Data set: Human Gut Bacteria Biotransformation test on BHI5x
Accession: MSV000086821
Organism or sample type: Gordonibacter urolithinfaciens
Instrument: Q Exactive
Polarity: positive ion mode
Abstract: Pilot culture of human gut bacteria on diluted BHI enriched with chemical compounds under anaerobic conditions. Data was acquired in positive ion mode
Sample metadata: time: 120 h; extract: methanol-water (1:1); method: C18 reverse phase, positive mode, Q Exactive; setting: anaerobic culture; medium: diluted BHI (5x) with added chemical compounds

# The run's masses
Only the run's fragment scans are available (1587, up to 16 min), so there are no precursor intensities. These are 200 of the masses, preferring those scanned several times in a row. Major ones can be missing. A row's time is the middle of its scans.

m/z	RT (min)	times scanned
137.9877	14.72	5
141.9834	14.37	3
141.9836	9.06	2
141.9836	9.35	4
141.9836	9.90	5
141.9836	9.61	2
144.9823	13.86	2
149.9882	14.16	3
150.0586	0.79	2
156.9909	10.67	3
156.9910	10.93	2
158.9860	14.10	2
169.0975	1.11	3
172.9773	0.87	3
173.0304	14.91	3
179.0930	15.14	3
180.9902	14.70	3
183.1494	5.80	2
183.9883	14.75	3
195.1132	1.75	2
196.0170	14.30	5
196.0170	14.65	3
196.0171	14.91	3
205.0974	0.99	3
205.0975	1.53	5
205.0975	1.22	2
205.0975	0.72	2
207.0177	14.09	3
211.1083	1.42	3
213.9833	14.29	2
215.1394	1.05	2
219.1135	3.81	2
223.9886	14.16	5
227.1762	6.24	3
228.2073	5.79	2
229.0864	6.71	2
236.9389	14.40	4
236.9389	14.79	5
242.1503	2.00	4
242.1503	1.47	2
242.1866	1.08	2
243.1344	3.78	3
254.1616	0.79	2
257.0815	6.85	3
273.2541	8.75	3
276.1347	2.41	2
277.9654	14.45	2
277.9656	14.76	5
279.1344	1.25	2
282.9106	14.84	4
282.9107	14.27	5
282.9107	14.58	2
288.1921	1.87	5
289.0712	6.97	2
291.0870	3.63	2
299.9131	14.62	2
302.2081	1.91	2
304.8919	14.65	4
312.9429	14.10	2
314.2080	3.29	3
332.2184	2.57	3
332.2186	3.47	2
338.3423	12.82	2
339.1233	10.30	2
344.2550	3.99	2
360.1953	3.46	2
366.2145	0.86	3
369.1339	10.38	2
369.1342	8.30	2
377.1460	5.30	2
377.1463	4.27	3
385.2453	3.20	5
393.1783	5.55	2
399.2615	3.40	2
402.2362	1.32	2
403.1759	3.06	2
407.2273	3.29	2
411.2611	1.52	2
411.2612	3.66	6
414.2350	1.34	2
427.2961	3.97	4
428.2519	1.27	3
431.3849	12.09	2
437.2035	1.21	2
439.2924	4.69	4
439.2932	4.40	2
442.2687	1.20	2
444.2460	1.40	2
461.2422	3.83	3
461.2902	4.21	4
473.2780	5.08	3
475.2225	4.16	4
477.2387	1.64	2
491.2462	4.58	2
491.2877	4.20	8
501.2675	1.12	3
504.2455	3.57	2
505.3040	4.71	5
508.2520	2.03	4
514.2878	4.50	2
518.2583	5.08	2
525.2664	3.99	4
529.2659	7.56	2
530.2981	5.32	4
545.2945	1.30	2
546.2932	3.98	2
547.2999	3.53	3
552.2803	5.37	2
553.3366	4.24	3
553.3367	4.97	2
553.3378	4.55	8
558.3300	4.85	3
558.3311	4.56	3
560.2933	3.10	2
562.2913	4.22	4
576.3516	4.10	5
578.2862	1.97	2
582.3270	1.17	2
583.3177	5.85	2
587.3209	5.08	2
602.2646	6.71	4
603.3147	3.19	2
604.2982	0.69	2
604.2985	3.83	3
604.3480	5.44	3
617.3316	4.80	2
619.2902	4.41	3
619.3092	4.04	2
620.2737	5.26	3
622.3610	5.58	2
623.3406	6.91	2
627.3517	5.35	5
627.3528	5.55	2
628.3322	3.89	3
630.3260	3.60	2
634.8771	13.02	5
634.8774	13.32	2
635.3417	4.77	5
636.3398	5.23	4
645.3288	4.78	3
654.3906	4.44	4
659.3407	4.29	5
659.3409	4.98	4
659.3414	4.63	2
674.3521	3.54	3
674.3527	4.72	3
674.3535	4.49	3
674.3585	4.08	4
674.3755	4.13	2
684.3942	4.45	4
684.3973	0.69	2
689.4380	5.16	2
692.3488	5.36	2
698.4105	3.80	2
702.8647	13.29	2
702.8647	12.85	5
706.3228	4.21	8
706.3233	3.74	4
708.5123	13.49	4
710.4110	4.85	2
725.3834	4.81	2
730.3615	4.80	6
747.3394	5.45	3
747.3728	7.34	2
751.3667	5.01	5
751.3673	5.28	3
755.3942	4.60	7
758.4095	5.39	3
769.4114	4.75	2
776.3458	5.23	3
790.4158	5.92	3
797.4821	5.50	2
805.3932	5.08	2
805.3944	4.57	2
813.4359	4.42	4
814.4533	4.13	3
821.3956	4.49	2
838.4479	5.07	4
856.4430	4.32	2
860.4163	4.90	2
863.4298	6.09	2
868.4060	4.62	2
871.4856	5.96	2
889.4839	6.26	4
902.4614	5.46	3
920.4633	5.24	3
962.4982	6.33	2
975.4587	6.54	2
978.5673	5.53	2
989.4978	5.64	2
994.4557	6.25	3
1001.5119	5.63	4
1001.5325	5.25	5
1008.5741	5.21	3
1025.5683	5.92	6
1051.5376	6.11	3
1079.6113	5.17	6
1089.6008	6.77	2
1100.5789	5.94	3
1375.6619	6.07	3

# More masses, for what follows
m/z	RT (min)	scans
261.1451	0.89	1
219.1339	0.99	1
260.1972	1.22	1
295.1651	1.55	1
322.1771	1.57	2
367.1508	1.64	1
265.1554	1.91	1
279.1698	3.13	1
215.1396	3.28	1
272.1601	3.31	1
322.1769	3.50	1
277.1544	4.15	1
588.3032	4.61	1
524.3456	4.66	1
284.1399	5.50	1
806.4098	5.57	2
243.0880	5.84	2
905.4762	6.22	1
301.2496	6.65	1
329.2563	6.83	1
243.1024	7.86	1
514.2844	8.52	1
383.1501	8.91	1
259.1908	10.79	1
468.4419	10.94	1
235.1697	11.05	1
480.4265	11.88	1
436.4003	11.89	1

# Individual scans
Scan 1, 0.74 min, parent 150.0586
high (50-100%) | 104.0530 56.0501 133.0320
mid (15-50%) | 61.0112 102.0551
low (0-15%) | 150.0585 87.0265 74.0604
Putatively Methionine (C5H11NO2S, [M+H]+): CSCCC(N)C(=O)O. Compound class: Organic acids and derivatives / Carboxylic acids and derivatives.
Assigned peaks:
- 56.0501 = C3H6N+ (loss of C2H6O2S)
- 61.0112 = C2H5S+ (loss of C3H7NO2)
- 74.0604 = C3H8NO+ (loss of C2H4OS)
- 87.0265 = C4H7S+ (loss of CH5NO2)
- 102.0551 = C4H8NO2+ (loss of CH4S)
- 104.0530 = C4H10NS+ (loss of CH2O2)
- 133.0320 = C5H9O2S+ (loss of NH3)
- 150.0585 = C5H12NO2S+ precursor

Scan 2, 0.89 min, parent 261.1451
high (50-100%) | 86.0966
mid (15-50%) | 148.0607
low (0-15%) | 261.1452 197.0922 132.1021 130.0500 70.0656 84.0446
C11H20N2O5, [M+H]+: Leu-Glu or an isomer (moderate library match). CC(C)CC(N)C(=O)NC(CCC(=O)O)C(=O)O Ambiguous: Isoleucylglutamate (CCC(C)C(N)C(=O)NC(CCC(=O)O)C(=O)O) fits too. Belongs to Organic acids and derivatives > Carboxylic acids and derivatives.
Assigned peaks:
- 70.0656 = C4H8N+
- 84.0446 = C4H6NO+
- 86.0966 = C5H12N+
- 130.0500 = C5H8NO3+
- 148.0607 = C5H10NO4+
- 261.1452 = C11H21N2O5+ precursor

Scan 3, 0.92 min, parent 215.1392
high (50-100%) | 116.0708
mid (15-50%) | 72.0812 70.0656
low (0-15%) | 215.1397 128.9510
[M+H]+ of Valylproline (C10H18N2O3); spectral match. CC(C)C(N)C(=O)N1CCCC1C(=O)O. (Organic acids and derivatives / Carboxylic acids and derivatives).
Assigned peaks:
- 70.0656 = C4H8N+ pyrrolinium (proline/pyrrolidine immonium)
- 72.0812 = C4H10N+ valine immonium
- 116.0708 = C5H10NO2+ (loss of C5H9NO)
- 215.1397 = C10H19N2O3+ precursor

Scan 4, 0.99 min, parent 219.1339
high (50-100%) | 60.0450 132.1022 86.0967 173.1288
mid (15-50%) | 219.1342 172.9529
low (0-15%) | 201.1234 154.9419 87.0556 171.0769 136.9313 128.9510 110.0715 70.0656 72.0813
Neutral formula C9H18N2O4 ([M+H]+); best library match Serylleucine, SMILES C(O)C(N)C(=O)NC(CC(C)C)C(=O)O. Could also be Ser-Ile (CCC(C)C(NC(=O)C(N)CO)C(=O)O). (Organic acids and derivatives / Carboxylic acids and derivatives).
Assigned peaks:
- 60.0450 = C2H6NO+
- 70.0656 = C4H8N+
- 72.0813 = C4H10N+
- 86.0967 = C5H12N+
- 87.0556 = C3H7N2O+
- 132.1022 = C6H14NO2+ (loss of C3H5NO2)
- 173.1288 = C8H17N2O2+ (loss of CH2O2)
- 201.1234 = C9H17N2O3+ (loss of H2O)
- 219.1342 = C9H19N2O4+ precursor

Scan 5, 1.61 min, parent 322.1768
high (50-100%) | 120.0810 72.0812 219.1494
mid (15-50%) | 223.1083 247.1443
Likely Val-Phe-Gly, CC(C)C(N)C(=O)NC(Cc1ccccc1)C(=O)NCC(=O)O or a close isomer (C16H23N3O4, [M+H]+). Class: Polypeptides.
Assigned peaks:
- 72.0812 = C4H10N+
- 120.0810 = C8H10N+
- 219.1494 = C13H19N2O+
- 223.1083 = C11H15N2O3+ (loss of C5H9NO)
- 247.1443 = C14H19N2O2+ (loss of C2H5NO2)

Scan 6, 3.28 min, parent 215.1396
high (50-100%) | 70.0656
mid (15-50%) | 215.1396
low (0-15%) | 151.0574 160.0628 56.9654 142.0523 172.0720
[M+H]+ of C10H18N2O3; a weak lead is H-Pro-Val-OH, CC(C)C(NC(=O)C1CCCN1)C(=O)O or something close to it. Class: Carboxylic acids and derivatives.
Assigned peaks:
- 70.0656 = C4H8N+
- 215.1396 = C10H19N2O3+ precursor

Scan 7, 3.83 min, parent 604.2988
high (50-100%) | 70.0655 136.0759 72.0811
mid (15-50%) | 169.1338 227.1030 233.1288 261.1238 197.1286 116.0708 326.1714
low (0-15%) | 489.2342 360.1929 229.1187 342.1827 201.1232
[M+H]+ of C29H41N5O9; a weak lead is beta-casochemotide-1, CC(C)C(NC(=O)C1CCCN1C(=O)C(N)Cc1ccc(O)cc1)C(=O)NC(CCC(=O)O)C(=O)N1CCCC1C(=O)O or something close to it. Class: Polypeptides.
Assigned peaks:
- 70.0655 = C4H8N+
- 72.0811 = C4H10N+
- 116.0708 = C5H10NO2+
- 136.0759 = C8H10NO+
- 169.1338 = C9H17N2O+
- 197.1286 = C10H17N2O2+
- 201.1232 = C9H17N2O3+
- 227.1030 = C10H15N2O4+
- 229.1187 = C10H17N2O4+
- 233.1288 = C13H17N2O2+
- 261.1238 = C14H17N2O3+
- 326.1714 = C15H24N3O5+
- 360.1929 = C19H26N3O4+
- 489.2342 = C24H33N4O7+

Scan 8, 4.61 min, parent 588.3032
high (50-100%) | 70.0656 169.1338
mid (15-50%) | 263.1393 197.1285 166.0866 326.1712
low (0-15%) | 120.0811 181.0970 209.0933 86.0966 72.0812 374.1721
[M+H]+ of C29H41N5O8; a weak lead is CC(C)C(NC(=O)C1CCCN1)C(=O)NC(CCC(=O)O)C(=O)N1CCCC1C(=O)NC(Cc1ccccc1)C(=O)O or something close to it.
Assigned peaks:
- 70.0656 = C4H8N+
- 72.0812 = C4H10N+
- 86.0966 = C5H12N+
- 120.0811 = C8H10N+
- 166.0866 = C9H12NO2+
- 169.1338 = C9H17N2O+
- 181.0970 = C9H13N2O2+
- 197.1285 = C10H17N2O2+
- 209.0933 = C10H13N2O3+
- 263.1393 = C14H19N2O3+
- 326.1712 = C15H24N3O5+
- 374.1721 = C19H24N3O5+
Structure candidates for C29H41N5O8 [M+H]+, most likely first:
- CC(C)C(NC(=O)C1CCCN1)C(=O)NC(CCC(=O)O)C(=O)N1CCCC1C(=O)NC(Cc1ccccc1)C(=O)O: 0.39
- CC(C)C(N)C(=O)N1CCCC1C(=O)NC(CCC(=O)O)C(=O)N1CCCC1C(=O)NC(Cc1ccccc1)C(=O)O (in silico): 0.06
- something else: 0.55

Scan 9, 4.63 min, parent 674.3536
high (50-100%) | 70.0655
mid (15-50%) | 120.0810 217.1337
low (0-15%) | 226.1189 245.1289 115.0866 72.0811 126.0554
[M+H]+ of C32H47N7O9; a weak lead is CC(C)C(NC(=O)C(CO)NC(=O)C(CCC(N)=O)NC(=O)C1CCCN1C(=O)C1CCCN1C(=O)C(N)Cc1ccccc1)C(=O)O or something close to it. Class: Polypeptides.
Assigned peaks:
- 70.0655 = C4H8N+
- 72.0811 = C4H10N+
- 115.0866 = C5H11N2O+
- 120.0810 = C8H10N+
- 126.0554 = C6H8NO2+
- 217.1337 = C13H17N2O+
- 226.1189 = C10H16N3O3+
- 245.1289 = C14H17N2O2+

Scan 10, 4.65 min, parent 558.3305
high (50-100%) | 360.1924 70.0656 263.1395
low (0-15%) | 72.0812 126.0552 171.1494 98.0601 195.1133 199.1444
Likely CC(C)C(N)C(=O)NC(C(=O)N1CCCC1C(=O)N1CCCC1C(=O)NC(Cc1ccccc1)C(=O)O)C(C)C or a close isomer (C29H43N5O6, [M+H]+). Class: Polypeptides.
Assigned peaks:
- 70.0656 = C4H8N+
- 72.0812 = C4H10N+
- 98.0601 = C5H8NO+
- 126.0552 = C6H8NO2+
- 171.1494 = C9H19N2O+
- 195.1133 = C10H15N2O2+
- 199.1444 = C10H19N2O2+
- 263.1395 = C14H19N2O3+
- 360.1924 = C19H26N3O4+

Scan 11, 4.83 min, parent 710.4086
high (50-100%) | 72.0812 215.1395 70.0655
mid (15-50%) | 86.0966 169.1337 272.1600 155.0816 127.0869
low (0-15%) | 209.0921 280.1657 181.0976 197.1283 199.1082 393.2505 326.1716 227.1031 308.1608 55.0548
Likely CC(C)CC(NC(=O)C(NC(=O)C1CCCN1C(=O)C(N)CCC(=O)O)C(C)C)C(=O)NCC(=O)N1CCCC1C(=O)NC(C(=O)O)C(C)C or a close isomer (C33H55N7O10, [M+H]+).
Assigned peaks:
- 55.0548 = C4H7+
- 70.0655 = C4H8N+
- 72.0812 = C4H10N+
- 86.0966 = C5H12N+
- 127.0869 = C6H11N2O+
- 155.0816 = C7H11N2O2+
- 169.1337 = C9H17N2O+
- 181.0976 = C9H13N2O2+
- 197.1283 = C10H17N2O2+
- 199.1082 = C9H15N2O3+
- 209.0921 = C10H13N2O3+
- 215.1395 = C10H19N2O3+
- 227.1031 = C10H15N2O4+
- 272.1600 = C12H22N3O4+
- 280.1657 = C14H22N3O3+
- 308.1608 = C15H22N3O4+
- 326.1716 = C15H24N3O5+
- 393.2505 = C20H33N4O4+

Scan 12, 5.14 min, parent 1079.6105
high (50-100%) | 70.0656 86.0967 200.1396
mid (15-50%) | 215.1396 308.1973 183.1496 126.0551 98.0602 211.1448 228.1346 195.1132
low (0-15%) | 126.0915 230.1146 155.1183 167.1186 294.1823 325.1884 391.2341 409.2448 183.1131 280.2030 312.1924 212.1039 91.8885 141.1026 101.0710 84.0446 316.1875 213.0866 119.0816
[M+H]+ of C49H82N12O15; a weak lead is CCC(C)C(NC(=O)C(N)CC(N)=O)C(=O)N1CCCC1C(=O)N1CCCC1C(=O)NC(CC(C)C)C(=O)NC(C(=O)NC(CCC(N)=O)C(=O)NC(C(=O)N1CCCC1C(=O)NC(C(=O)O)C(C)C)C(C)O)C(C)O or something close to it.
Assigned peaks:
- 70.0656 = C4H8N+
- 84.0446 = C4H6NO+
- 86.0967 = C5H12N+
- 98.0602 = C5H8NO+
- 101.0710 = C4H9N2O+
- 119.0816 = C4H11N2O2+
- 126.0551 = C6H8NO2+
- 126.0915 = C7H12NO+
- 141.1026 = C7H13N2O+
- 155.1183 = C8H15N2O+
- 167.1186 = C9H15N2O+
- 183.1131 = C9H15N2O2+
- 183.1496 = C10H19N2O+
- 195.1132 = C10H15N2O2+
- 200.1396 = C9H18N3O2+
- 211.1448 = C11H19N2O2+
- 212.1039 = C9H14N3O3+
- 213.0866 = C9H13N2O4+
- 215.1396 = C10H19N2O3+
- 228.1346 = C10H18N3O3+
- 280.2030 = C15H26N3O2+
- 294.1823 = C15H24N3O3+
- 308.1973 = C16H26N3O3+
- 312.1924 = C15H26N3O4+
Structure candidates for C49H82N12O15 [M+H]+, most likely first:
- CCC(C)C(NC(=O)C(N)CC(N)=O)C(=O)N1CCCC1C(=O)N1CCCC1C(=O)NC(CC(C)C)C(=O)NC(C(=O)NC(CCC(N)=O)C(=O)NC(C(=O)N1CCCC1C(=O)NC(C(=O)O)C(C)C)C(C)O)C(C)O: 0.25
- something else: 0.75

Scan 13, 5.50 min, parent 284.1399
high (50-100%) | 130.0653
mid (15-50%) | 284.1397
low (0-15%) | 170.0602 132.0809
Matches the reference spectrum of cyclo(L-Trp-L-Pro). Formula C16H17N3O2, ion [M+H]+, structure O=C1NC(Cc2c[nH]c3ccccc23)C(=O)N2CCCC12. Belongs to Carboxylic acids and derivatives.
Assigned peaks:
- 130.0653 = C9H8N+ indolylmethyl (quinolinium)
- 132.0809 = C9H10N+
- 170.0602 = C11H8NO+
- 284.1397 = C16H18N3O2+ precursor

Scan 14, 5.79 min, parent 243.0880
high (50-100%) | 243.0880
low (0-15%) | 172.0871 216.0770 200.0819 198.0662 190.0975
Level 2: lumichrome | C12H10N4O2 | [M+H]+ | Cc1cc2nc3nc(O)nc(O)c3nc2cc1C. Class: Pteridines and derivatives.
Assigned peaks:
- 172.0871 = C10H10N3+ (loss of C2HNO2)
- 198.0662 = C11H8N3O+ (loss of CH3NO)
- 200.0819 = C11H10N3O+ (loss of HNCO)
- 216.0770 = C11H10N3O2+ (loss of HCN)
- 243.0880 = C12H11N4O2+ precursor

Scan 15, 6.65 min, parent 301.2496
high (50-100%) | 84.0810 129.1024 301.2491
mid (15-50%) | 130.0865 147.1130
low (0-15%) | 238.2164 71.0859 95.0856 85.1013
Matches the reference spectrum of Lys-C10:0. Formula C16H32N2O3, ion [M+H]+, structure CCCCCCCCCC(=O)NC(CCCCN)C(=O)O. Ambiguous: C10:0 N-Acyl Lysine (CCCCCCCCCC(=O)NCCCCC(N)C(=O)O) fits too.
Assigned peaks:
- 71.0859 = C5H11+
- 84.0810 = C5H10N+
- 85.1013 = C6H13+
- 95.0856 = C7H11+
- 129.1024 = C6H13N2O+
- 130.0865 = C6H12NO2+
- 147.1130 = C6H15N2O2+
- 238.2164 = C15H28NO+ (loss of CH5NO2)
- 301.2491 = C16H33N2O3+ precursor

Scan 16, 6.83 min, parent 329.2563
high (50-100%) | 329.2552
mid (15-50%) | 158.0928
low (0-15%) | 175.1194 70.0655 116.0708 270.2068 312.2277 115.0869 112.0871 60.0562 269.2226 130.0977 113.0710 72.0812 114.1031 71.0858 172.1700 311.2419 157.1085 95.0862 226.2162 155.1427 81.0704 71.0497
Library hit: C10:0 N-Acyl Arginine; C16H32N4O3; [M+H]+; CCCCCCCCCC(=O)NC(CCCN=C(N)N)C(=O)O.
Assigned peaks:
- 70.0655 = C4H8N+
- 71.0497 = C4H7O+
- 71.0858 = C5H11+
- 72.0812 = C4H10N+
- 81.0704 = C6H9+
- 95.0862 = C7H11+
- 112.0871 = C5H10N3+
- 113.0710 = C5H9N2O+
- 114.1031 = C5H12N3+
- 115.0869 = C5H11N2O+
- 116.0708 = C5H10NO2+
- 130.0977 = C5H12N3O+
- 155.1427 = C10H19O+
- 157.1085 = C6H13N4O+
- 158.0928 = C6H12N3O2+
- 172.1700 = C10H22NO+
- 175.1194 = C6H15N4O2+
- 226.2162 = C14H28NO+
- 269.2226 = C15H29N2O2+ (loss of CH4N2O)
- 270.2068 = C15H28NO3+ (loss of CH5N3)
- 312.2277 = C16H30N3O3+ (loss of NH3)
- 329.2552 = C16H33N4O3+ precursor

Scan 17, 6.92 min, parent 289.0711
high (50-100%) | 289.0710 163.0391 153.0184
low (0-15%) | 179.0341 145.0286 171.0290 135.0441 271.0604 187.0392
Likely Eriodictyol, O=C1CC(c2ccc(O)c(O)c2)Oc2cc(O)cc(O)c21 or a close isomer (C15H12O6, [M+H]+). Class: Linear 1,3-diarylpropanoids.
Assigned peaks:
- 135.0441 = C8H7O2+
- 145.0286 = C9H5O2+
- 153.0184 = C7H5O4+
- 163.0391 = C9H7O3+
- 171.0290 = C7H7O5+
- 179.0341 = C9H7O4+
- 187.0392 = C11H7O3+
- 271.0604 = C15H11O5+ (loss of H2O)
- 289.0710 = C15H13O6+ precursor
Structure candidates for C15H12O6 [M+H]+, most likely first:
- Eriodictyol, O=C1CC(c2ccc(O)c(O)c2)Oc2cc(O)cc(O)c21: 0.47
- 2',3,4,4',6'-pentahydroxychalcone, O=C(C=Cc1ccc(O)c(O)c1)c1c(O)cc(O)cc1O: 0.22
- something else: 0.31

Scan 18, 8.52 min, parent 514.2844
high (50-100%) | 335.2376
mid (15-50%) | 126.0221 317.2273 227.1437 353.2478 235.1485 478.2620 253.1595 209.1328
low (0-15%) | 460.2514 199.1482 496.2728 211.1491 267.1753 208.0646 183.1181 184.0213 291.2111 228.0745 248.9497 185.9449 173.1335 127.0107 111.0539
[M+H]+ of C26H43NO7S; best candidate, uncertain: 7-oxo-taurodeoxycholate, CC(CCC(=O)NCCS(=O)(=O)O)C1CCC2C3C(=O)CC4CC(O)CCC4(C)C3CC(O)C12C. Class: Steroids and steroid derivatives.
Assigned peaks:
- 126.0221 = C2H8NO3S+
- 173.1335 = C13H17+
- 184.0213 = C11H6NS+
- 199.1482 = C15H19+
- 208.0646 = C7H14NO4S+
- 209.1328 = C16H17+
- 211.1491 = C16H19+
- 227.1437 = C16H19O+
- 235.1485 = C18H19+
- 253.1595 = C18H21O+
- 267.1753 = C19H23O+
- 317.2273 = C24H29+
- 335.2376 = C24H31O+
- 353.2478 = C24H33O2+
- 460.2514 = C26H38NO4S+ (loss of 3 H2O)
- 478.2620 = C26H40NO5S+ (loss of 2 H2O)
- 496.2728 = C26H42NO6S+ (loss of H2O)
Structure candidates for C26H43NO7S [M+H]+, most likely first:
- 7-oxo-taurodeoxycholate, CC(CCC(=O)NCCS(=O)(=O)O)C1CCC2C3C(=O)CC4CC(O)CCC4(C)C3CC(O)C12C: 0.52
- something else: 0.48

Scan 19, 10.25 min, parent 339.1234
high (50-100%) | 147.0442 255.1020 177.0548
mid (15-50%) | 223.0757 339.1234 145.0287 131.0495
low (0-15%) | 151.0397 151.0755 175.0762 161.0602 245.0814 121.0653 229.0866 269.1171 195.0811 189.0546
[M+H]+, C20H18O5, COc1cc(C=CC(=O)CC(=O)C=Cc2ccc(O)cc2)ccc1O, Demethoxycurcumin [level 2]. Compound class: Phenylpropanoids and polyketides / Diarylheptanoids.
Assigned peaks:
- 121.0653 = C8H9O+
- 131.0495 = C9H7O+
- 145.0287 = C9H5O2+
- 147.0442 = C9H7O2+ coumaroyl acylium
- 151.0397 = C8H7O3+
- 151.0755 = C9H11O2+
- 161.0602 = C10H9O2+
- 175.0762 = C11H11O2+
- 177.0548 = C10H9O3+ feruloyl acylium
- 189.0546 = C11H9O3+
- 195.0811 = C14H11O+
- 223.0757 = C15H11O2+
- 229.0866 = C14H13O3+
- 255.1020 = C16H15O3+ (loss of C4H4O2)
- 269.1171 = C17H17O3+ (loss of C3H2O2)
- 339.1234 = C20H19O5+ precursor

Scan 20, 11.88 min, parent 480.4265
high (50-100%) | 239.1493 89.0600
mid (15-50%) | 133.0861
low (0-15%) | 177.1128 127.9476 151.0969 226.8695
[M+NH4]+ of C26H54O6; a weak lead is 2-[2-[2-[2-(2-hexadecoxyethoxy)ethoxy]ethoxy]ethoxy]ethanol, CCCCCCCCCCCCCCCCOCCOCCOCCOCCOCCO or something close to it. Class: Organooxygen compounds.
Assigned peaks:
- 151.0969 = C6H15O4+
- 239.1493 = C10H23O6+

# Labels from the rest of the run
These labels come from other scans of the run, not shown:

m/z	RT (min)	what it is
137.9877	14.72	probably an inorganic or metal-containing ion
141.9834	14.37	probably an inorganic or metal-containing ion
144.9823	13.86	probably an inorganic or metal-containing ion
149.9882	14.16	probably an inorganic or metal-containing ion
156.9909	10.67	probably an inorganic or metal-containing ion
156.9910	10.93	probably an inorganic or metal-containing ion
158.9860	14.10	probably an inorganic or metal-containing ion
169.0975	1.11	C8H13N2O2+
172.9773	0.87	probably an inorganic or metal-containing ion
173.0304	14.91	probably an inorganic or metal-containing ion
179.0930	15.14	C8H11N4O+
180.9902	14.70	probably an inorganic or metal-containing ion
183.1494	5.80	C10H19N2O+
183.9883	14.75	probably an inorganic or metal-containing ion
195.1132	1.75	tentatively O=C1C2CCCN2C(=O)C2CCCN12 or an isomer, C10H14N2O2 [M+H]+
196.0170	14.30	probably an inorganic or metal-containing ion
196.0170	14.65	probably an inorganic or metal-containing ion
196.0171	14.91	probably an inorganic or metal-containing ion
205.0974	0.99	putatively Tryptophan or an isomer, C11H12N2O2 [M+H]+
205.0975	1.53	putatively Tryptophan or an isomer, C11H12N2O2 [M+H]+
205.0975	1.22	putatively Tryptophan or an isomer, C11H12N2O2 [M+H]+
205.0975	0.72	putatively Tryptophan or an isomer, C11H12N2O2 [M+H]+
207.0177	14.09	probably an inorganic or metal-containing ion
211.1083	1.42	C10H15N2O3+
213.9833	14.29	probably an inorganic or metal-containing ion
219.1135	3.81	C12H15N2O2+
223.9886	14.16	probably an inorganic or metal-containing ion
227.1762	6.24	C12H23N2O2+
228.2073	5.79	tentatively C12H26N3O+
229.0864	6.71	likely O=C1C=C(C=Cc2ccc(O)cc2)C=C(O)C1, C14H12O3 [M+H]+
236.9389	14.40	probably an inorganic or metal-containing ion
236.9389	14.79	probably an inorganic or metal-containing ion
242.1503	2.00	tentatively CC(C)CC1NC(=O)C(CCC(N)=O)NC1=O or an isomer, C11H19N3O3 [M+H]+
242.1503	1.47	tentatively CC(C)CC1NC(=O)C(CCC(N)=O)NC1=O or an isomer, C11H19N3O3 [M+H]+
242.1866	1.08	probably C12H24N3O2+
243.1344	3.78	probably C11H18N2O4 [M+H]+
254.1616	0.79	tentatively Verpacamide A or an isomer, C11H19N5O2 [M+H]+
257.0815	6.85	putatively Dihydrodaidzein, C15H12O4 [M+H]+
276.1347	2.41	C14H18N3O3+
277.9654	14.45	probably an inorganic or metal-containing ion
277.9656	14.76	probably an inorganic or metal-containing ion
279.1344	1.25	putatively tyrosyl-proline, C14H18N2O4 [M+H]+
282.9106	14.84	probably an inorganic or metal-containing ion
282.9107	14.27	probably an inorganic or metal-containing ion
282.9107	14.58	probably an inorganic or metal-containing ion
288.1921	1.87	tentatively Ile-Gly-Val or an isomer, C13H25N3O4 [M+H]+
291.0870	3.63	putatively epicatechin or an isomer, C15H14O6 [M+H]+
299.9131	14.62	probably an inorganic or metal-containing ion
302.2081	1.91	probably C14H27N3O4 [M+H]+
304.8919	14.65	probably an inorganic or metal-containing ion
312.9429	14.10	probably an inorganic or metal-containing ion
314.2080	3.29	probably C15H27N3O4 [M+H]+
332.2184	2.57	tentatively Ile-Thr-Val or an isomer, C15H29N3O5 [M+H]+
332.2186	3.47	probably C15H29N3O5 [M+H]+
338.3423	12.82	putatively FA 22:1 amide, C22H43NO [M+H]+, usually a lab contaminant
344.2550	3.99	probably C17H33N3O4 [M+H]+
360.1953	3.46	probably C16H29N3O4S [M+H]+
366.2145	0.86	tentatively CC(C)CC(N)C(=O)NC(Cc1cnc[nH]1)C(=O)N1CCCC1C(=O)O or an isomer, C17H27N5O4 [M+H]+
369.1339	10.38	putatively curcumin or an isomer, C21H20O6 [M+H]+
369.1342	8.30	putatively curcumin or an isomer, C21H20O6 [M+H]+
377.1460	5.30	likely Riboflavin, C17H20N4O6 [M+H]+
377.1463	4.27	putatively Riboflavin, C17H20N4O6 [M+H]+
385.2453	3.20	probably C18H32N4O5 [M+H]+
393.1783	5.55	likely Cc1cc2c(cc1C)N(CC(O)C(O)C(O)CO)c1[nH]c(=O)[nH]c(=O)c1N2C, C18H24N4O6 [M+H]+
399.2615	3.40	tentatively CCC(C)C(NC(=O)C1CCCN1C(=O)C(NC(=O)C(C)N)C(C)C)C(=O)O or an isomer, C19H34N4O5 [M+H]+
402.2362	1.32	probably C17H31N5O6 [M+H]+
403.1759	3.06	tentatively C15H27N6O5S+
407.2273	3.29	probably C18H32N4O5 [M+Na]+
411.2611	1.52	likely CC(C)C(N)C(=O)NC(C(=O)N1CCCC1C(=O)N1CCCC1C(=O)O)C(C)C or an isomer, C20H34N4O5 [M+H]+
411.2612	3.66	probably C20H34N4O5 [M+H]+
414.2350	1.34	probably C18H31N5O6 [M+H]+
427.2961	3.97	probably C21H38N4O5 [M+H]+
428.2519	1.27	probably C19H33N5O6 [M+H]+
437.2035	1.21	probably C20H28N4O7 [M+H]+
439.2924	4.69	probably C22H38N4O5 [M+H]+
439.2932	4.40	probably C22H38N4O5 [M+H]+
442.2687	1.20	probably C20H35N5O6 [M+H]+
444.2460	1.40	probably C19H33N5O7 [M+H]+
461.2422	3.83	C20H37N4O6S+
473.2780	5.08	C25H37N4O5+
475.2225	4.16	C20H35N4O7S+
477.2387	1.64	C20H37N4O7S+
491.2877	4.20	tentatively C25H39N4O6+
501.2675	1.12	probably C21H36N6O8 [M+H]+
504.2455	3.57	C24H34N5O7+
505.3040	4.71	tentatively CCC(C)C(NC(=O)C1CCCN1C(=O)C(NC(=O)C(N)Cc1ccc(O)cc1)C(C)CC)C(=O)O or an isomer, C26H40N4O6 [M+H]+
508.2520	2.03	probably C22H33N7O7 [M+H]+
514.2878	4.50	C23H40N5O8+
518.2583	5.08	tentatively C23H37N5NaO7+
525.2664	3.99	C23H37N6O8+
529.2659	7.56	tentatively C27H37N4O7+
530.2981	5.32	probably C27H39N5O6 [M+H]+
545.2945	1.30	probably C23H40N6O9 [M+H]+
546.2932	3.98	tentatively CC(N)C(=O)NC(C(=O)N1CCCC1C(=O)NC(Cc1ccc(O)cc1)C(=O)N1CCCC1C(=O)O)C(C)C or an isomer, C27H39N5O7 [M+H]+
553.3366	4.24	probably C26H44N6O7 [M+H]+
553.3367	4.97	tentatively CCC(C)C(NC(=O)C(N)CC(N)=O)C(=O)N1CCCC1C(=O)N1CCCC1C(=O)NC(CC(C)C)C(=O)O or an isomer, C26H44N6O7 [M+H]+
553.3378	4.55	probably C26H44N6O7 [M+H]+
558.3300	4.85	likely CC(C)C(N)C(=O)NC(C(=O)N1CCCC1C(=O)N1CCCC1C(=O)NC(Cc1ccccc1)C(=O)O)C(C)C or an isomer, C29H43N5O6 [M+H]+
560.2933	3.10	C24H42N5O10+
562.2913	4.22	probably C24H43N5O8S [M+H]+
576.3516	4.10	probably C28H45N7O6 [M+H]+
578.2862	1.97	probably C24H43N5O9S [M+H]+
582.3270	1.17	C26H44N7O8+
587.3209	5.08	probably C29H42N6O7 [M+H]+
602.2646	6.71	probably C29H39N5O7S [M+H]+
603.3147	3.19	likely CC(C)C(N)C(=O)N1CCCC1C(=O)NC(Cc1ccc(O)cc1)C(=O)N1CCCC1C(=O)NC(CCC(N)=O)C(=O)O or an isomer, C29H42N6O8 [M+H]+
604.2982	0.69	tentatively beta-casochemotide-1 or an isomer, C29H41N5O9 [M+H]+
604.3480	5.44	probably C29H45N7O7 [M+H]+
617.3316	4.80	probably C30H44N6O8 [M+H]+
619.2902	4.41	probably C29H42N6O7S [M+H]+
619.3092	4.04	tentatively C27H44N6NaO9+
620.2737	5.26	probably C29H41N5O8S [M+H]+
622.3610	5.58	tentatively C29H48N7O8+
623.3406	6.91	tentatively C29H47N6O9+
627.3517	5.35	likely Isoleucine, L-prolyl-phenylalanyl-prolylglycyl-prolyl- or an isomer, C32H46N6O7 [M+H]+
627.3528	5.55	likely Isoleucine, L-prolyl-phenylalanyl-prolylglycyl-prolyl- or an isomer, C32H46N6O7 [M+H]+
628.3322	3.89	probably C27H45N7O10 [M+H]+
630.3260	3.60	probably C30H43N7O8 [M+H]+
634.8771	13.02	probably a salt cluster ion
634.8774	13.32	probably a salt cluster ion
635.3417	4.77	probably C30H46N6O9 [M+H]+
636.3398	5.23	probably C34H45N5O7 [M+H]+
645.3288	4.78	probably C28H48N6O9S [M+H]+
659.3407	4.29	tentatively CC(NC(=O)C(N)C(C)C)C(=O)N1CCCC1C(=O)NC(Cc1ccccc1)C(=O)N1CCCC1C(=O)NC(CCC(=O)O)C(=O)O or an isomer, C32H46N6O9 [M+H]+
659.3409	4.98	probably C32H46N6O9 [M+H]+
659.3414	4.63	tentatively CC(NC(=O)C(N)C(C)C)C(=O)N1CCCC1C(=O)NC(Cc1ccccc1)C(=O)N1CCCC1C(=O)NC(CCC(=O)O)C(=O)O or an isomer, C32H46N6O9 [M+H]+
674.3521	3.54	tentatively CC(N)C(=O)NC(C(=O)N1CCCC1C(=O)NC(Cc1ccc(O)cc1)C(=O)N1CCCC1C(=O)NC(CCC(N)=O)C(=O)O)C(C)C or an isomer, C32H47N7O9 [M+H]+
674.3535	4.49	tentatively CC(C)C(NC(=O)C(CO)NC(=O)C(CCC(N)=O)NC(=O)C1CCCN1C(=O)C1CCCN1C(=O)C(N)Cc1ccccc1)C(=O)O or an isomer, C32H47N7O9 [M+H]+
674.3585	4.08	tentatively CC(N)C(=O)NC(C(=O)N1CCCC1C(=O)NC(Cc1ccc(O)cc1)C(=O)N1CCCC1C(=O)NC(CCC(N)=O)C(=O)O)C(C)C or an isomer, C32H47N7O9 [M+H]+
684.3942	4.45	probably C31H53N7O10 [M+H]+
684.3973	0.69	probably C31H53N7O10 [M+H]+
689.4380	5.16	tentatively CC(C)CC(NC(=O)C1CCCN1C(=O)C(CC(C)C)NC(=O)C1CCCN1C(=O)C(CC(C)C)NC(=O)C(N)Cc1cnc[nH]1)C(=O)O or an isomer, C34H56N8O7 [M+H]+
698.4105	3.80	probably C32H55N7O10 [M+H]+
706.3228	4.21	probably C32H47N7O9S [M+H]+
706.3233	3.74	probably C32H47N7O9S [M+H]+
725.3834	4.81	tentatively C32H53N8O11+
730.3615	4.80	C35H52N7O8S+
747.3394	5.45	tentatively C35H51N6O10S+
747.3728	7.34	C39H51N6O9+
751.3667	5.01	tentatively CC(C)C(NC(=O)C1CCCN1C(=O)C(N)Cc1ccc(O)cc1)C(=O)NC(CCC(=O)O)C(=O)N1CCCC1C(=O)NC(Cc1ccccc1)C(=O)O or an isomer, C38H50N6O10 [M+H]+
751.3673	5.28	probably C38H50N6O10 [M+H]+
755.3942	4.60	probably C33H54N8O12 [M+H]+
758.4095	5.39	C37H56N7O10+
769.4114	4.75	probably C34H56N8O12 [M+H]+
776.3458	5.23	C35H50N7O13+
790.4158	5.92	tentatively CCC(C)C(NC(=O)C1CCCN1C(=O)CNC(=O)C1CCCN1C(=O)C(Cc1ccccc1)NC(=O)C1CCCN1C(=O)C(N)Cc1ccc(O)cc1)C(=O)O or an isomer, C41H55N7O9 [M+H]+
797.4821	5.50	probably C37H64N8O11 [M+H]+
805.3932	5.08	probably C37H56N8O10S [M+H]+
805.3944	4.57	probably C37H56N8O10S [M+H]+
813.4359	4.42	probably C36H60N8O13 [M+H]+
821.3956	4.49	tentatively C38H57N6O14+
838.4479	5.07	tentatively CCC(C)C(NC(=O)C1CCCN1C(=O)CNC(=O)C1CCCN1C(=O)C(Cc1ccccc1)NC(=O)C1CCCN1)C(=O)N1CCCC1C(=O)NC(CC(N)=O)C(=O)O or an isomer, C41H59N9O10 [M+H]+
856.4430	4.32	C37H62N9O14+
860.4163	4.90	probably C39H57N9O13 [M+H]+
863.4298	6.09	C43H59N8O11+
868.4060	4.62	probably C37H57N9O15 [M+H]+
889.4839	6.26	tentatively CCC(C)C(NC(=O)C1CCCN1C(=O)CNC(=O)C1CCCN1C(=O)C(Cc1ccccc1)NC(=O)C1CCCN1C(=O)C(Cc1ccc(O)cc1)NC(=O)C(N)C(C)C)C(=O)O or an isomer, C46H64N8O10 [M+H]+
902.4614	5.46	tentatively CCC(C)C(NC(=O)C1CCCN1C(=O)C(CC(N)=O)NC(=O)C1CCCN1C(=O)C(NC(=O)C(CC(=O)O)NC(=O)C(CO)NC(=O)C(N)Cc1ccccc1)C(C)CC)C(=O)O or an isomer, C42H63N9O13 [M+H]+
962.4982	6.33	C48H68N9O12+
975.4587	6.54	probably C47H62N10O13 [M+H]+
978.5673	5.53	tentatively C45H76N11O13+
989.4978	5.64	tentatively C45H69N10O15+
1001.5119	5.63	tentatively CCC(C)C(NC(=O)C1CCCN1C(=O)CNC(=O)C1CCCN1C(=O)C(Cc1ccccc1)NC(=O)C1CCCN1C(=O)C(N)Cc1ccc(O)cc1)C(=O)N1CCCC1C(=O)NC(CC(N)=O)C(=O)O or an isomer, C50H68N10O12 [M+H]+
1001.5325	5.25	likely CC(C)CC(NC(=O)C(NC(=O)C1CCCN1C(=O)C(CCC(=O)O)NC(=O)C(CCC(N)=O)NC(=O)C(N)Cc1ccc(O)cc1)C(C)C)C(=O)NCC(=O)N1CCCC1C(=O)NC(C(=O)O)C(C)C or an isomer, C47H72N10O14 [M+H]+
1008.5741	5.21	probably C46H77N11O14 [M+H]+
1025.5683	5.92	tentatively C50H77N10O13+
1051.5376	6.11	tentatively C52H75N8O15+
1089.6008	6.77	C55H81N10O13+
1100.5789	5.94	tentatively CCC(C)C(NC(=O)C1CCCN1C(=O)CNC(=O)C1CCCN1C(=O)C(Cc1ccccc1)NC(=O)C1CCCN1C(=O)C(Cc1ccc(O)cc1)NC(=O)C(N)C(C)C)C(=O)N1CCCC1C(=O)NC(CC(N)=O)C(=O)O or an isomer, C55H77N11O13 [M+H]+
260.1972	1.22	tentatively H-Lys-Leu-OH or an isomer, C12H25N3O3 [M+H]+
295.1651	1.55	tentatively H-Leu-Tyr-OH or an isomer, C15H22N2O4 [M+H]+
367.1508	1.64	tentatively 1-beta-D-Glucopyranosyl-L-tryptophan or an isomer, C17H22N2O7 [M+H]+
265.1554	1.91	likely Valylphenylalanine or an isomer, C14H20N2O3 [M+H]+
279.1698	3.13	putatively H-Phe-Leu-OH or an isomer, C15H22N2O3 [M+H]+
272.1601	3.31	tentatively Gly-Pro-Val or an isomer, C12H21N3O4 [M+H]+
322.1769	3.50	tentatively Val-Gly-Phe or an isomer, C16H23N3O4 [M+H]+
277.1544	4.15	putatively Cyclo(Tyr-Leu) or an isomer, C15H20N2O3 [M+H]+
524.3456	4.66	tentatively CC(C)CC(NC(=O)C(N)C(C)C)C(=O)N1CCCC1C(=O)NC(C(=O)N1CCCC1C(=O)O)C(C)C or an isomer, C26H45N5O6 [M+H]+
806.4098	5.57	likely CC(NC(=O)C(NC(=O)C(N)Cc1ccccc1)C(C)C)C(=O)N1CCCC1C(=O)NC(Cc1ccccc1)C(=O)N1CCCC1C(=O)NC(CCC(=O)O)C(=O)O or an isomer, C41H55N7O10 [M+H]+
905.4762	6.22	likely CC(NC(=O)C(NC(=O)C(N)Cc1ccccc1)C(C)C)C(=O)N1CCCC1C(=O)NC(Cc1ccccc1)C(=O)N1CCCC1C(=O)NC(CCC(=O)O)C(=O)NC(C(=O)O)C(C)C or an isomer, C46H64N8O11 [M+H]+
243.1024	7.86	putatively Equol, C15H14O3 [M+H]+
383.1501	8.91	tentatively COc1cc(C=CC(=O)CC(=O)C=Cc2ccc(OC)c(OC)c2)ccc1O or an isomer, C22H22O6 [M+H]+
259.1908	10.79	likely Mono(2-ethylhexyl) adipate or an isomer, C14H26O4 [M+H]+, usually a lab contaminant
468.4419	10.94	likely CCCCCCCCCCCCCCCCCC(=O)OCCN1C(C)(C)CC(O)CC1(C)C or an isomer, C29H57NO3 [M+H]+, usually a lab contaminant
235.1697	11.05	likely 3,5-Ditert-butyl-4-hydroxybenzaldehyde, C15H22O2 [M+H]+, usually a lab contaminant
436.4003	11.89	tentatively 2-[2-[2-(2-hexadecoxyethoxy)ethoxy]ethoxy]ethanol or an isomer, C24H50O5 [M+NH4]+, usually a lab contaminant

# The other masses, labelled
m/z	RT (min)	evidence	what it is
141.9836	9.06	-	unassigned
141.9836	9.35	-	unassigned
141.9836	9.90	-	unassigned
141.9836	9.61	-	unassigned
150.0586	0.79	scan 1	putatively Methionine, C5H11NO2S [M+H]+
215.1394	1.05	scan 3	putatively Valylproline, C10H18N2O3 [M+H]+
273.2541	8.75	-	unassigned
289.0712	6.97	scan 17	likely Eriodictyol or an isomer, C15H12O6 [M+H]+
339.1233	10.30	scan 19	putatively Demethoxycurcumin, C20H18O5 [M+H]+
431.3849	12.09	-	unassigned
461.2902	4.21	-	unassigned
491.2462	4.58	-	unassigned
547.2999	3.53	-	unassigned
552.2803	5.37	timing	probably [M+Na]+ of the molecule that gives 530.2981 (C27H39N5O6)
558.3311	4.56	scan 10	likely CC(C)C(N)C(=O)NC(C(=O)N1CCCC1C(=O)N1CCCC1C(=O)NC(Cc1ccccc1)C(=O)O)C(C)C or an isomer, C29H43N5O6 [M+H]+
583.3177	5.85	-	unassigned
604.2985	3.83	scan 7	tentatively beta-casochemotide-1 or an isomer, C29H41N5O9 [M+H]+
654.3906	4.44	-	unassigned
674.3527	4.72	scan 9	tentatively CC(C)C(NC(=O)C(CO)NC(=O)C(CCC(N)=O)NC(=O)C1CCCN1C(=O)C1CCCN1C(=O)C(N)Cc1ccccc1)C(=O)O or an isomer, C32H47N7O9 [M+H]+
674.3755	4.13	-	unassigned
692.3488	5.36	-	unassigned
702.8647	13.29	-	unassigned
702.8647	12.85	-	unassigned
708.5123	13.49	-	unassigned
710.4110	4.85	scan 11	likely CC(C)CC(NC(=O)C(NC(=O)C1CCCN1C(=O)C(N)CCC(=O)O)C(C)C)C(=O)NCC(=O)N1CCCC1C(=O)NC(C(=O)O)C(C)C or an isomer, C33H55N7O10 [M+H]+
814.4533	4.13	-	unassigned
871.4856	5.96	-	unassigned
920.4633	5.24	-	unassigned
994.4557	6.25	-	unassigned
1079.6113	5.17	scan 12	tentatively CCC(C)C(NC(=O)C(N)CC(N)=O)C(=O)N1CCCC1C(=O)N1CCCC1C(=O)NC(CC(C)C)C(=O)NC(C(=O)NC(CCC(N)=O)C(=O)NC(C(=O)N1CCCC1C(=O)NC(C(=O)O)C(C)C)C(C)O)C(C)O or an isomer, C49H82N12O15 [M+H]+
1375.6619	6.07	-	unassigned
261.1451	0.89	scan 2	tentatively Leu-Glu or an isomer, C11H20N2O5 [M+H]+
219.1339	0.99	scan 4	putatively Serylleucine or an isomer, C9H18N2O4 [M+H]+
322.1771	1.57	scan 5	likely Val-Phe-Gly or an isomer, C16H23N3O4 [M+H]+
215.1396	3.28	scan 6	tentatively H-Pro-Val-OH or an isomer, C10H18N2O3 [M+H]+
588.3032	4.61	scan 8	tentatively CC(C)C(NC(=O)C1CCCN1)C(=O)NC(CCC(=O)O)C(=O)N1CCCC1C(=O)NC(Cc1ccccc1)C(=O)O or an isomer, C29H41N5O8 [M+H]+
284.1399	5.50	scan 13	putatively cyclo(L-Trp-L-Pro), C16H17N3O2 [M+H]+
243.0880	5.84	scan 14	putatively lumichrome, C12H10N4O2 [M+H]+
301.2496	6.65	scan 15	putatively Lys-C10:0 or an isomer, C16H32N2O3 [M+H]+
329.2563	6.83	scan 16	putatively C10:0 N-Acyl Arginine, C16H32N4O3 [M+H]+
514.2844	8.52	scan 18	tentatively 7-oxo-taurodeoxycholate, C26H43NO7S [M+H]+
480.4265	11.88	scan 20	tentatively 2-[2-[2-[2-(2-hexadecoxyethoxy)ethoxy]ethoxy]ethoxy]ethanol or an isomer, C26H54O6 [M+NH4]+, usually a lab contaminant

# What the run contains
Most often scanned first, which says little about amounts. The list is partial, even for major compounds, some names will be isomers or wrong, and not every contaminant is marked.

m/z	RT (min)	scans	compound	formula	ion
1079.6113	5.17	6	tentatively CCC(C)C(NC(=O)C(N)CC(N)=O)C(=O)N1CCCC1C(=O)N1CCCC1C(=O)NC(CC(C)C)C(=O)NC(C(=O)NC(CCC(N)=O)C(=O)NC(C(=O)N1CCCC1C(=O)NC(C(=O)O)C(C)C)C(C)O)C(C)O or an isomer	C49H82N12O15	[M+H]+
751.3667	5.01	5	tentatively CC(C)C(NC(=O)C1CCCN1C(=O)C(N)Cc1ccc(O)cc1)C(=O)NC(CCC(=O)O)C(=O)N1CCCC1C(=O)NC(Cc1ccccc1)C(=O)O or an isomer	C38H50N6O10	[M+H]+
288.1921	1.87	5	tentatively Ile-Gly-Val or an isomer	C13H25N3O4	[M+H]+
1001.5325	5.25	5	likely CC(C)CC(NC(=O)C(NC(=O)C1CCCN1C(=O)C(CCC(=O)O)NC(=O)C(CCC(N)=O)NC(=O)C(N)Cc1ccc(O)cc1)C(C)C)C(=O)NCC(=O)N1CCCC1C(=O)NC(C(=O)O)C(C)C or an isomer	C47H72N10O14	[M+H]+
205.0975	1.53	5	putatively Tryptophan or an isomer	C11H12N2O2	[M+H]+
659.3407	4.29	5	tentatively CC(NC(=O)C(N)C(C)C)C(=O)N1CCCC1C(=O)NC(Cc1ccccc1)C(=O)N1CCCC1C(=O)NC(CCC(=O)O)C(=O)O or an isomer	C32H46N6O9	[M+H]+
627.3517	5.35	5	likely Isoleucine, L-prolyl-phenylalanyl-prolylglycyl-prolyl- or an isomer	C32H46N6O7	[M+H]+
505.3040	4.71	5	tentatively CCC(C)C(NC(=O)C1CCCN1C(=O)C(NC(=O)C(N)Cc1ccc(O)cc1)C(C)CC)C(=O)O or an isomer	C26H40N4O6	[M+H]+
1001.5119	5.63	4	tentatively CCC(C)C(NC(=O)C1CCCN1C(=O)CNC(=O)C1CCCN1C(=O)C(Cc1ccccc1)NC(=O)C1CCCN1C(=O)C(N)Cc1ccc(O)cc1)C(=O)N1CCCC1C(=O)NC(CC(N)=O)C(=O)O or an isomer	C50H68N10O12	[M+H]+
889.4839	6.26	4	tentatively CCC(C)C(NC(=O)C1CCCN1C(=O)CNC(=O)C1CCCN1C(=O)C(Cc1ccccc1)NC(=O)C1CCCN1C(=O)C(Cc1ccc(O)cc1)NC(=O)C(N)C(C)C)C(=O)O or an isomer	C46H64N8O10	[M+H]+
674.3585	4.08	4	tentatively CC(N)C(=O)NC(C(=O)N1CCCC1C(=O)NC(Cc1ccc(O)cc1)C(=O)N1CCCC1C(=O)NC(CCC(N)=O)C(=O)O)C(C)C or an isomer	C32H47N7O9	[M+H]+
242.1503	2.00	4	tentatively CC(C)CC1NC(=O)C(CCC(N)=O)NC1=O or an isomer	C11H19N3O3	[M+H]+
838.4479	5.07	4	tentatively CCC(C)C(NC(=O)C1CCCN1C(=O)CNC(=O)C1CCCN1C(=O)C(Cc1ccccc1)NC(=O)C1CCCN1)C(=O)N1CCCC1C(=O)NC(CC(N)=O)C(=O)O or an isomer	C41H59N9O10	[M+H]+
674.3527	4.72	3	tentatively CC(C)C(NC(=O)C(CO)NC(=O)C(CCC(N)=O)NC(=O)C1CCCN1C(=O)C1CCCN1C(=O)C(N)Cc1ccccc1)C(=O)O or an isomer	C32H47N7O9	[M+H]+
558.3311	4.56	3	likely CC(C)C(N)C(=O)NC(C(=O)N1CCCC1C(=O)N1CCCC1C(=O)NC(Cc1ccccc1)C(=O)O)C(C)C or an isomer	C29H43N5O6	[M+H]+
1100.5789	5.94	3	tentatively CCC(C)C(NC(=O)C1CCCN1C(=O)CNC(=O)C1CCCN1C(=O)C(Cc1ccccc1)NC(=O)C1CCCN1C(=O)C(Cc1ccc(O)cc1)NC(=O)C(N)C(C)C)C(=O)N1CCCC1C(=O)NC(CC(N)=O)C(=O)O or an isomer	C55H77N11O13	[M+H]+
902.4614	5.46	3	tentatively CCC(C)C(NC(=O)C1CCCN1C(=O)C(CC(N)=O)NC(=O)C1CCCN1C(=O)C(NC(=O)C(CC(=O)O)NC(=O)C(CO)NC(=O)C(N)Cc1ccccc1)C(C)CC)C(=O)O or an isomer	C42H63N9O13	[M+H]+
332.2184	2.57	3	tentatively Ile-Thr-Val or an isomer	C15H29N3O5	[M+H]+
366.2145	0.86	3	tentatively CC(C)CC(N)C(=O)NC(Cc1cnc[nH]1)C(=O)N1CCCC1C(=O)O or an isomer	C17H27N5O4	[M+H]+
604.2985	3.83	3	tentatively beta-casochemotide-1 or an isomer	C29H41N5O9	[M+H]+
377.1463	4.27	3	putatively Riboflavin	C17H20N4O6	[M+H]+
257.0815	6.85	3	putatively Dihydrodaidzein	C15H12O4	[M+H]+
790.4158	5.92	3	tentatively CCC(C)C(NC(=O)C1CCCN1C(=O)CNC(=O)C1CCCN1C(=O)C(Cc1ccccc1)NC(=O)C1CCCN1C(=O)C(N)Cc1ccc(O)cc1)C(=O)O or an isomer	C41H55N7O9	[M+H]+
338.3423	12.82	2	putatively FA 22:1 amide, usually a lab contaminant	C22H43NO	[M+H]+
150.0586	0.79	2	putatively Methionine	C5H11NO2S	[M+H]+
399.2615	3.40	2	tentatively CCC(C)C(NC(=O)C1CCCN1C(=O)C(NC(=O)C(C)N)C(C)C)C(=O)O or an isomer	C19H34N4O5	[M+H]+
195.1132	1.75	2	tentatively O=C1C2CCCN2C(=O)C2CCCN12 or an isomer	C10H14N2O2	[M+H]+
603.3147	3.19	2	likely CC(C)C(N)C(=O)N1CCCC1C(=O)NC(Cc1ccc(O)cc1)C(=O)N1CCCC1C(=O)NC(CCC(N)=O)C(=O)O or an isomer	C29H42N6O8	[M+H]+
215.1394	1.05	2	putatively Valylproline	C10H18N2O3	[M+H]+
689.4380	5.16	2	tentatively CC(C)CC(NC(=O)C1CCCN1C(=O)C(CC(C)C)NC(=O)C1CCCN1C(=O)C(CC(C)C)NC(=O)C(N)Cc1cnc[nH]1)C(=O)O or an isomer	C34H56N8O7	[M+H]+
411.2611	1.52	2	likely CC(C)C(N)C(=O)NC(C(=O)N1CCCC1C(=O)N1CCCC1C(=O)O)C(C)C or an isomer	C20H34N4O5	[M+H]+
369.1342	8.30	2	putatively curcumin or an isomer	C21H20O6	[M+H]+
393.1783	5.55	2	likely Cc1cc2c(cc1C)N(CC(O)C(O)C(O)CO)c1[nH]c(=O)[nH]c(=O)c1N2C	C18H24N4O6	[M+H]+
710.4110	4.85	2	likely CC(C)CC(NC(=O)C(NC(=O)C1CCCN1C(=O)C(N)CCC(=O)O)C(C)C)C(=O)NCC(=O)N1CCCC1C(=O)NC(C(=O)O)C(C)C or an isomer	C33H55N7O10	[M+H]+
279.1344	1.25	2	putatively tyrosyl-proline	C14H18N2O4	[M+H]+
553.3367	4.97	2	tentatively CCC(C)C(NC(=O)C(N)CC(N)=O)C(=O)N1CCCC1C(=O)N1CCCC1C(=O)NC(CC(C)C)C(=O)O or an isomer	C26H44N6O7	[M+H]+
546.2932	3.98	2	tentatively CC(N)C(=O)NC(C(=O)N1CCCC1C(=O)NC(Cc1ccc(O)cc1)C(=O)N1CCCC1C(=O)O)C(C)C or an isomer	C27H39N5O7	[M+H]+
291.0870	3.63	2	putatively epicatechin or an isomer	C15H14O6	[M+H]+
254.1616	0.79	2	tentatively Verpacamide A or an isomer	C11H19N5O2	[M+H]+
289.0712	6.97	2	likely Eriodictyol or an isomer	C15H12O6	[M+H]+
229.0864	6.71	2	likely O=C1C=C(C=Cc2ccc(O)cc2)C=C(O)C1	C14H12O3	[M+H]+
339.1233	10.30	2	putatively Demethoxycurcumin	C20H18O5	[M+H]+
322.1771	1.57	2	likely Val-Phe-Gly or an isomer	C16H23N3O4	[M+H]+
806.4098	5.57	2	likely CC(NC(=O)C(NC(=O)C(N)Cc1ccccc1)C(C)C)C(=O)N1CCCC1C(=O)NC(Cc1ccccc1)C(=O)N1CCCC1C(=O)NC(CCC(=O)O)C(=O)O or an isomer	C41H55N7O10	[M+H]+
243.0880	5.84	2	putatively lumichrome	C12H10N4O2	[M+H]+
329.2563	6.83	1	putatively C10:0 N-Acyl Arginine	C16H32N4O3	[M+H]+
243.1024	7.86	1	putatively Equol	C15H14O3	[M+H]+
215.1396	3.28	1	tentatively H-Pro-Val-OH or an isomer	C10H18N2O3	[M+H]+
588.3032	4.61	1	tentatively CC(C)C(NC(=O)C1CCCN1)C(=O)NC(CCC(=O)O)C(=O)N1CCCC1C(=O)NC(Cc1ccccc1)C(=O)O or an isomer	C29H41N5O8	[M+H]+
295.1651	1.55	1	tentatively H-Leu-Tyr-OH or an isomer	C15H22N2O4	[M+H]+
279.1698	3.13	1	putatively H-Phe-Leu-OH or an isomer	C15H22N2O3	[M+H]+
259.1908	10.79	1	likely Mono(2-ethylhexyl) adipate or an isomer, usually a lab contaminant	C14H26O4	[M+H]+
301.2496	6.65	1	putatively Lys-C10:0 or an isomer	C16H32N2O3	[M+H]+
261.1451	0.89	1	tentatively Leu-Glu or an isomer	C11H20N2O5	[M+H]+
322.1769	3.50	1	tentatively Val-Gly-Phe or an isomer	C16H23N3O4	[M+H]+
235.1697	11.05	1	likely 3,5-Ditert-butyl-4-hydroxybenzaldehyde, usually a lab contaminant	C15H22O2	[M+H]+
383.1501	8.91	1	tentatively COc1cc(C=CC(=O)CC(=O)C=Cc2ccc(OC)c(OC)c2)ccc1O or an isomer	C22H22O6	[M+H]+
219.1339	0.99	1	putatively Serylleucine or an isomer	C9H18N2O4	[M+H]+
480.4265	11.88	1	tentatively 2-[2-[2-[2-(2-hexadecoxyethoxy)ethoxy]ethoxy]ethoxy]ethanol or an isomer, usually a lab contaminant	C26H54O6	[M+NH4]+
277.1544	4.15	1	putatively Cyclo(Tyr-Leu) or an isomer	C15H20N2O3	[M+H]+
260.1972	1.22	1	tentatively H-Lys-Leu-OH or an isomer	C12H25N3O3	[M+H]+
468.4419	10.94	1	likely CCCCCCCCCCCCCCCCCC(=O)OCCN1C(C)(C)CC(O)CC1(C)C or an isomer, usually a lab contaminant	C29H57NO3	[M+H]+
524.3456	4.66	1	tentatively CC(C)CC(NC(=O)C(N)C(C)C)C(=O)N1CCCC1C(=O)NC(C(=O)N1CCCC1C(=O)O)C(C)C or an isomer	C26H45N5O6	[M+H]+
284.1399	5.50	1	putatively cyclo(L-Trp-L-Pro)	C16H17N3O2	[M+H]+
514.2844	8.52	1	tentatively 7-oxo-taurodeoxycholate	C26H43NO7S	[M+H]+
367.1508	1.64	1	tentatively 1-beta-D-Glucopyranosyl-L-tryptophan or an isomer	C17H22N2O7	[M+H]+
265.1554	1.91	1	likely Valylphenylalanine or an isomer	C14H20N2O3	[M+H]+
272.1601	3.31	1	tentatively Gly-Pro-Val or an isomer	C12H21N3O4	[M+H]+
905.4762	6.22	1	likely CC(NC(=O)C(NC(=O)C(N)Cc1ccccc1)C(C)C)C(=O)N1CCCC1C(=O)NC(Cc1ccccc1)C(=O)N1CCCC1C(=O)NC(CCC(=O)O)C(=O)NC(C(=O)O)C(C)C or an isomer	C46H64N8O11	[M+H]+
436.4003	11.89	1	tentatively 2-[2-[2-(2-hexadecoxyethoxy)ethoxy]ethoxy]ethanol or an isomer, usually a lab contaminant	C24H50O5	[M+NH4]+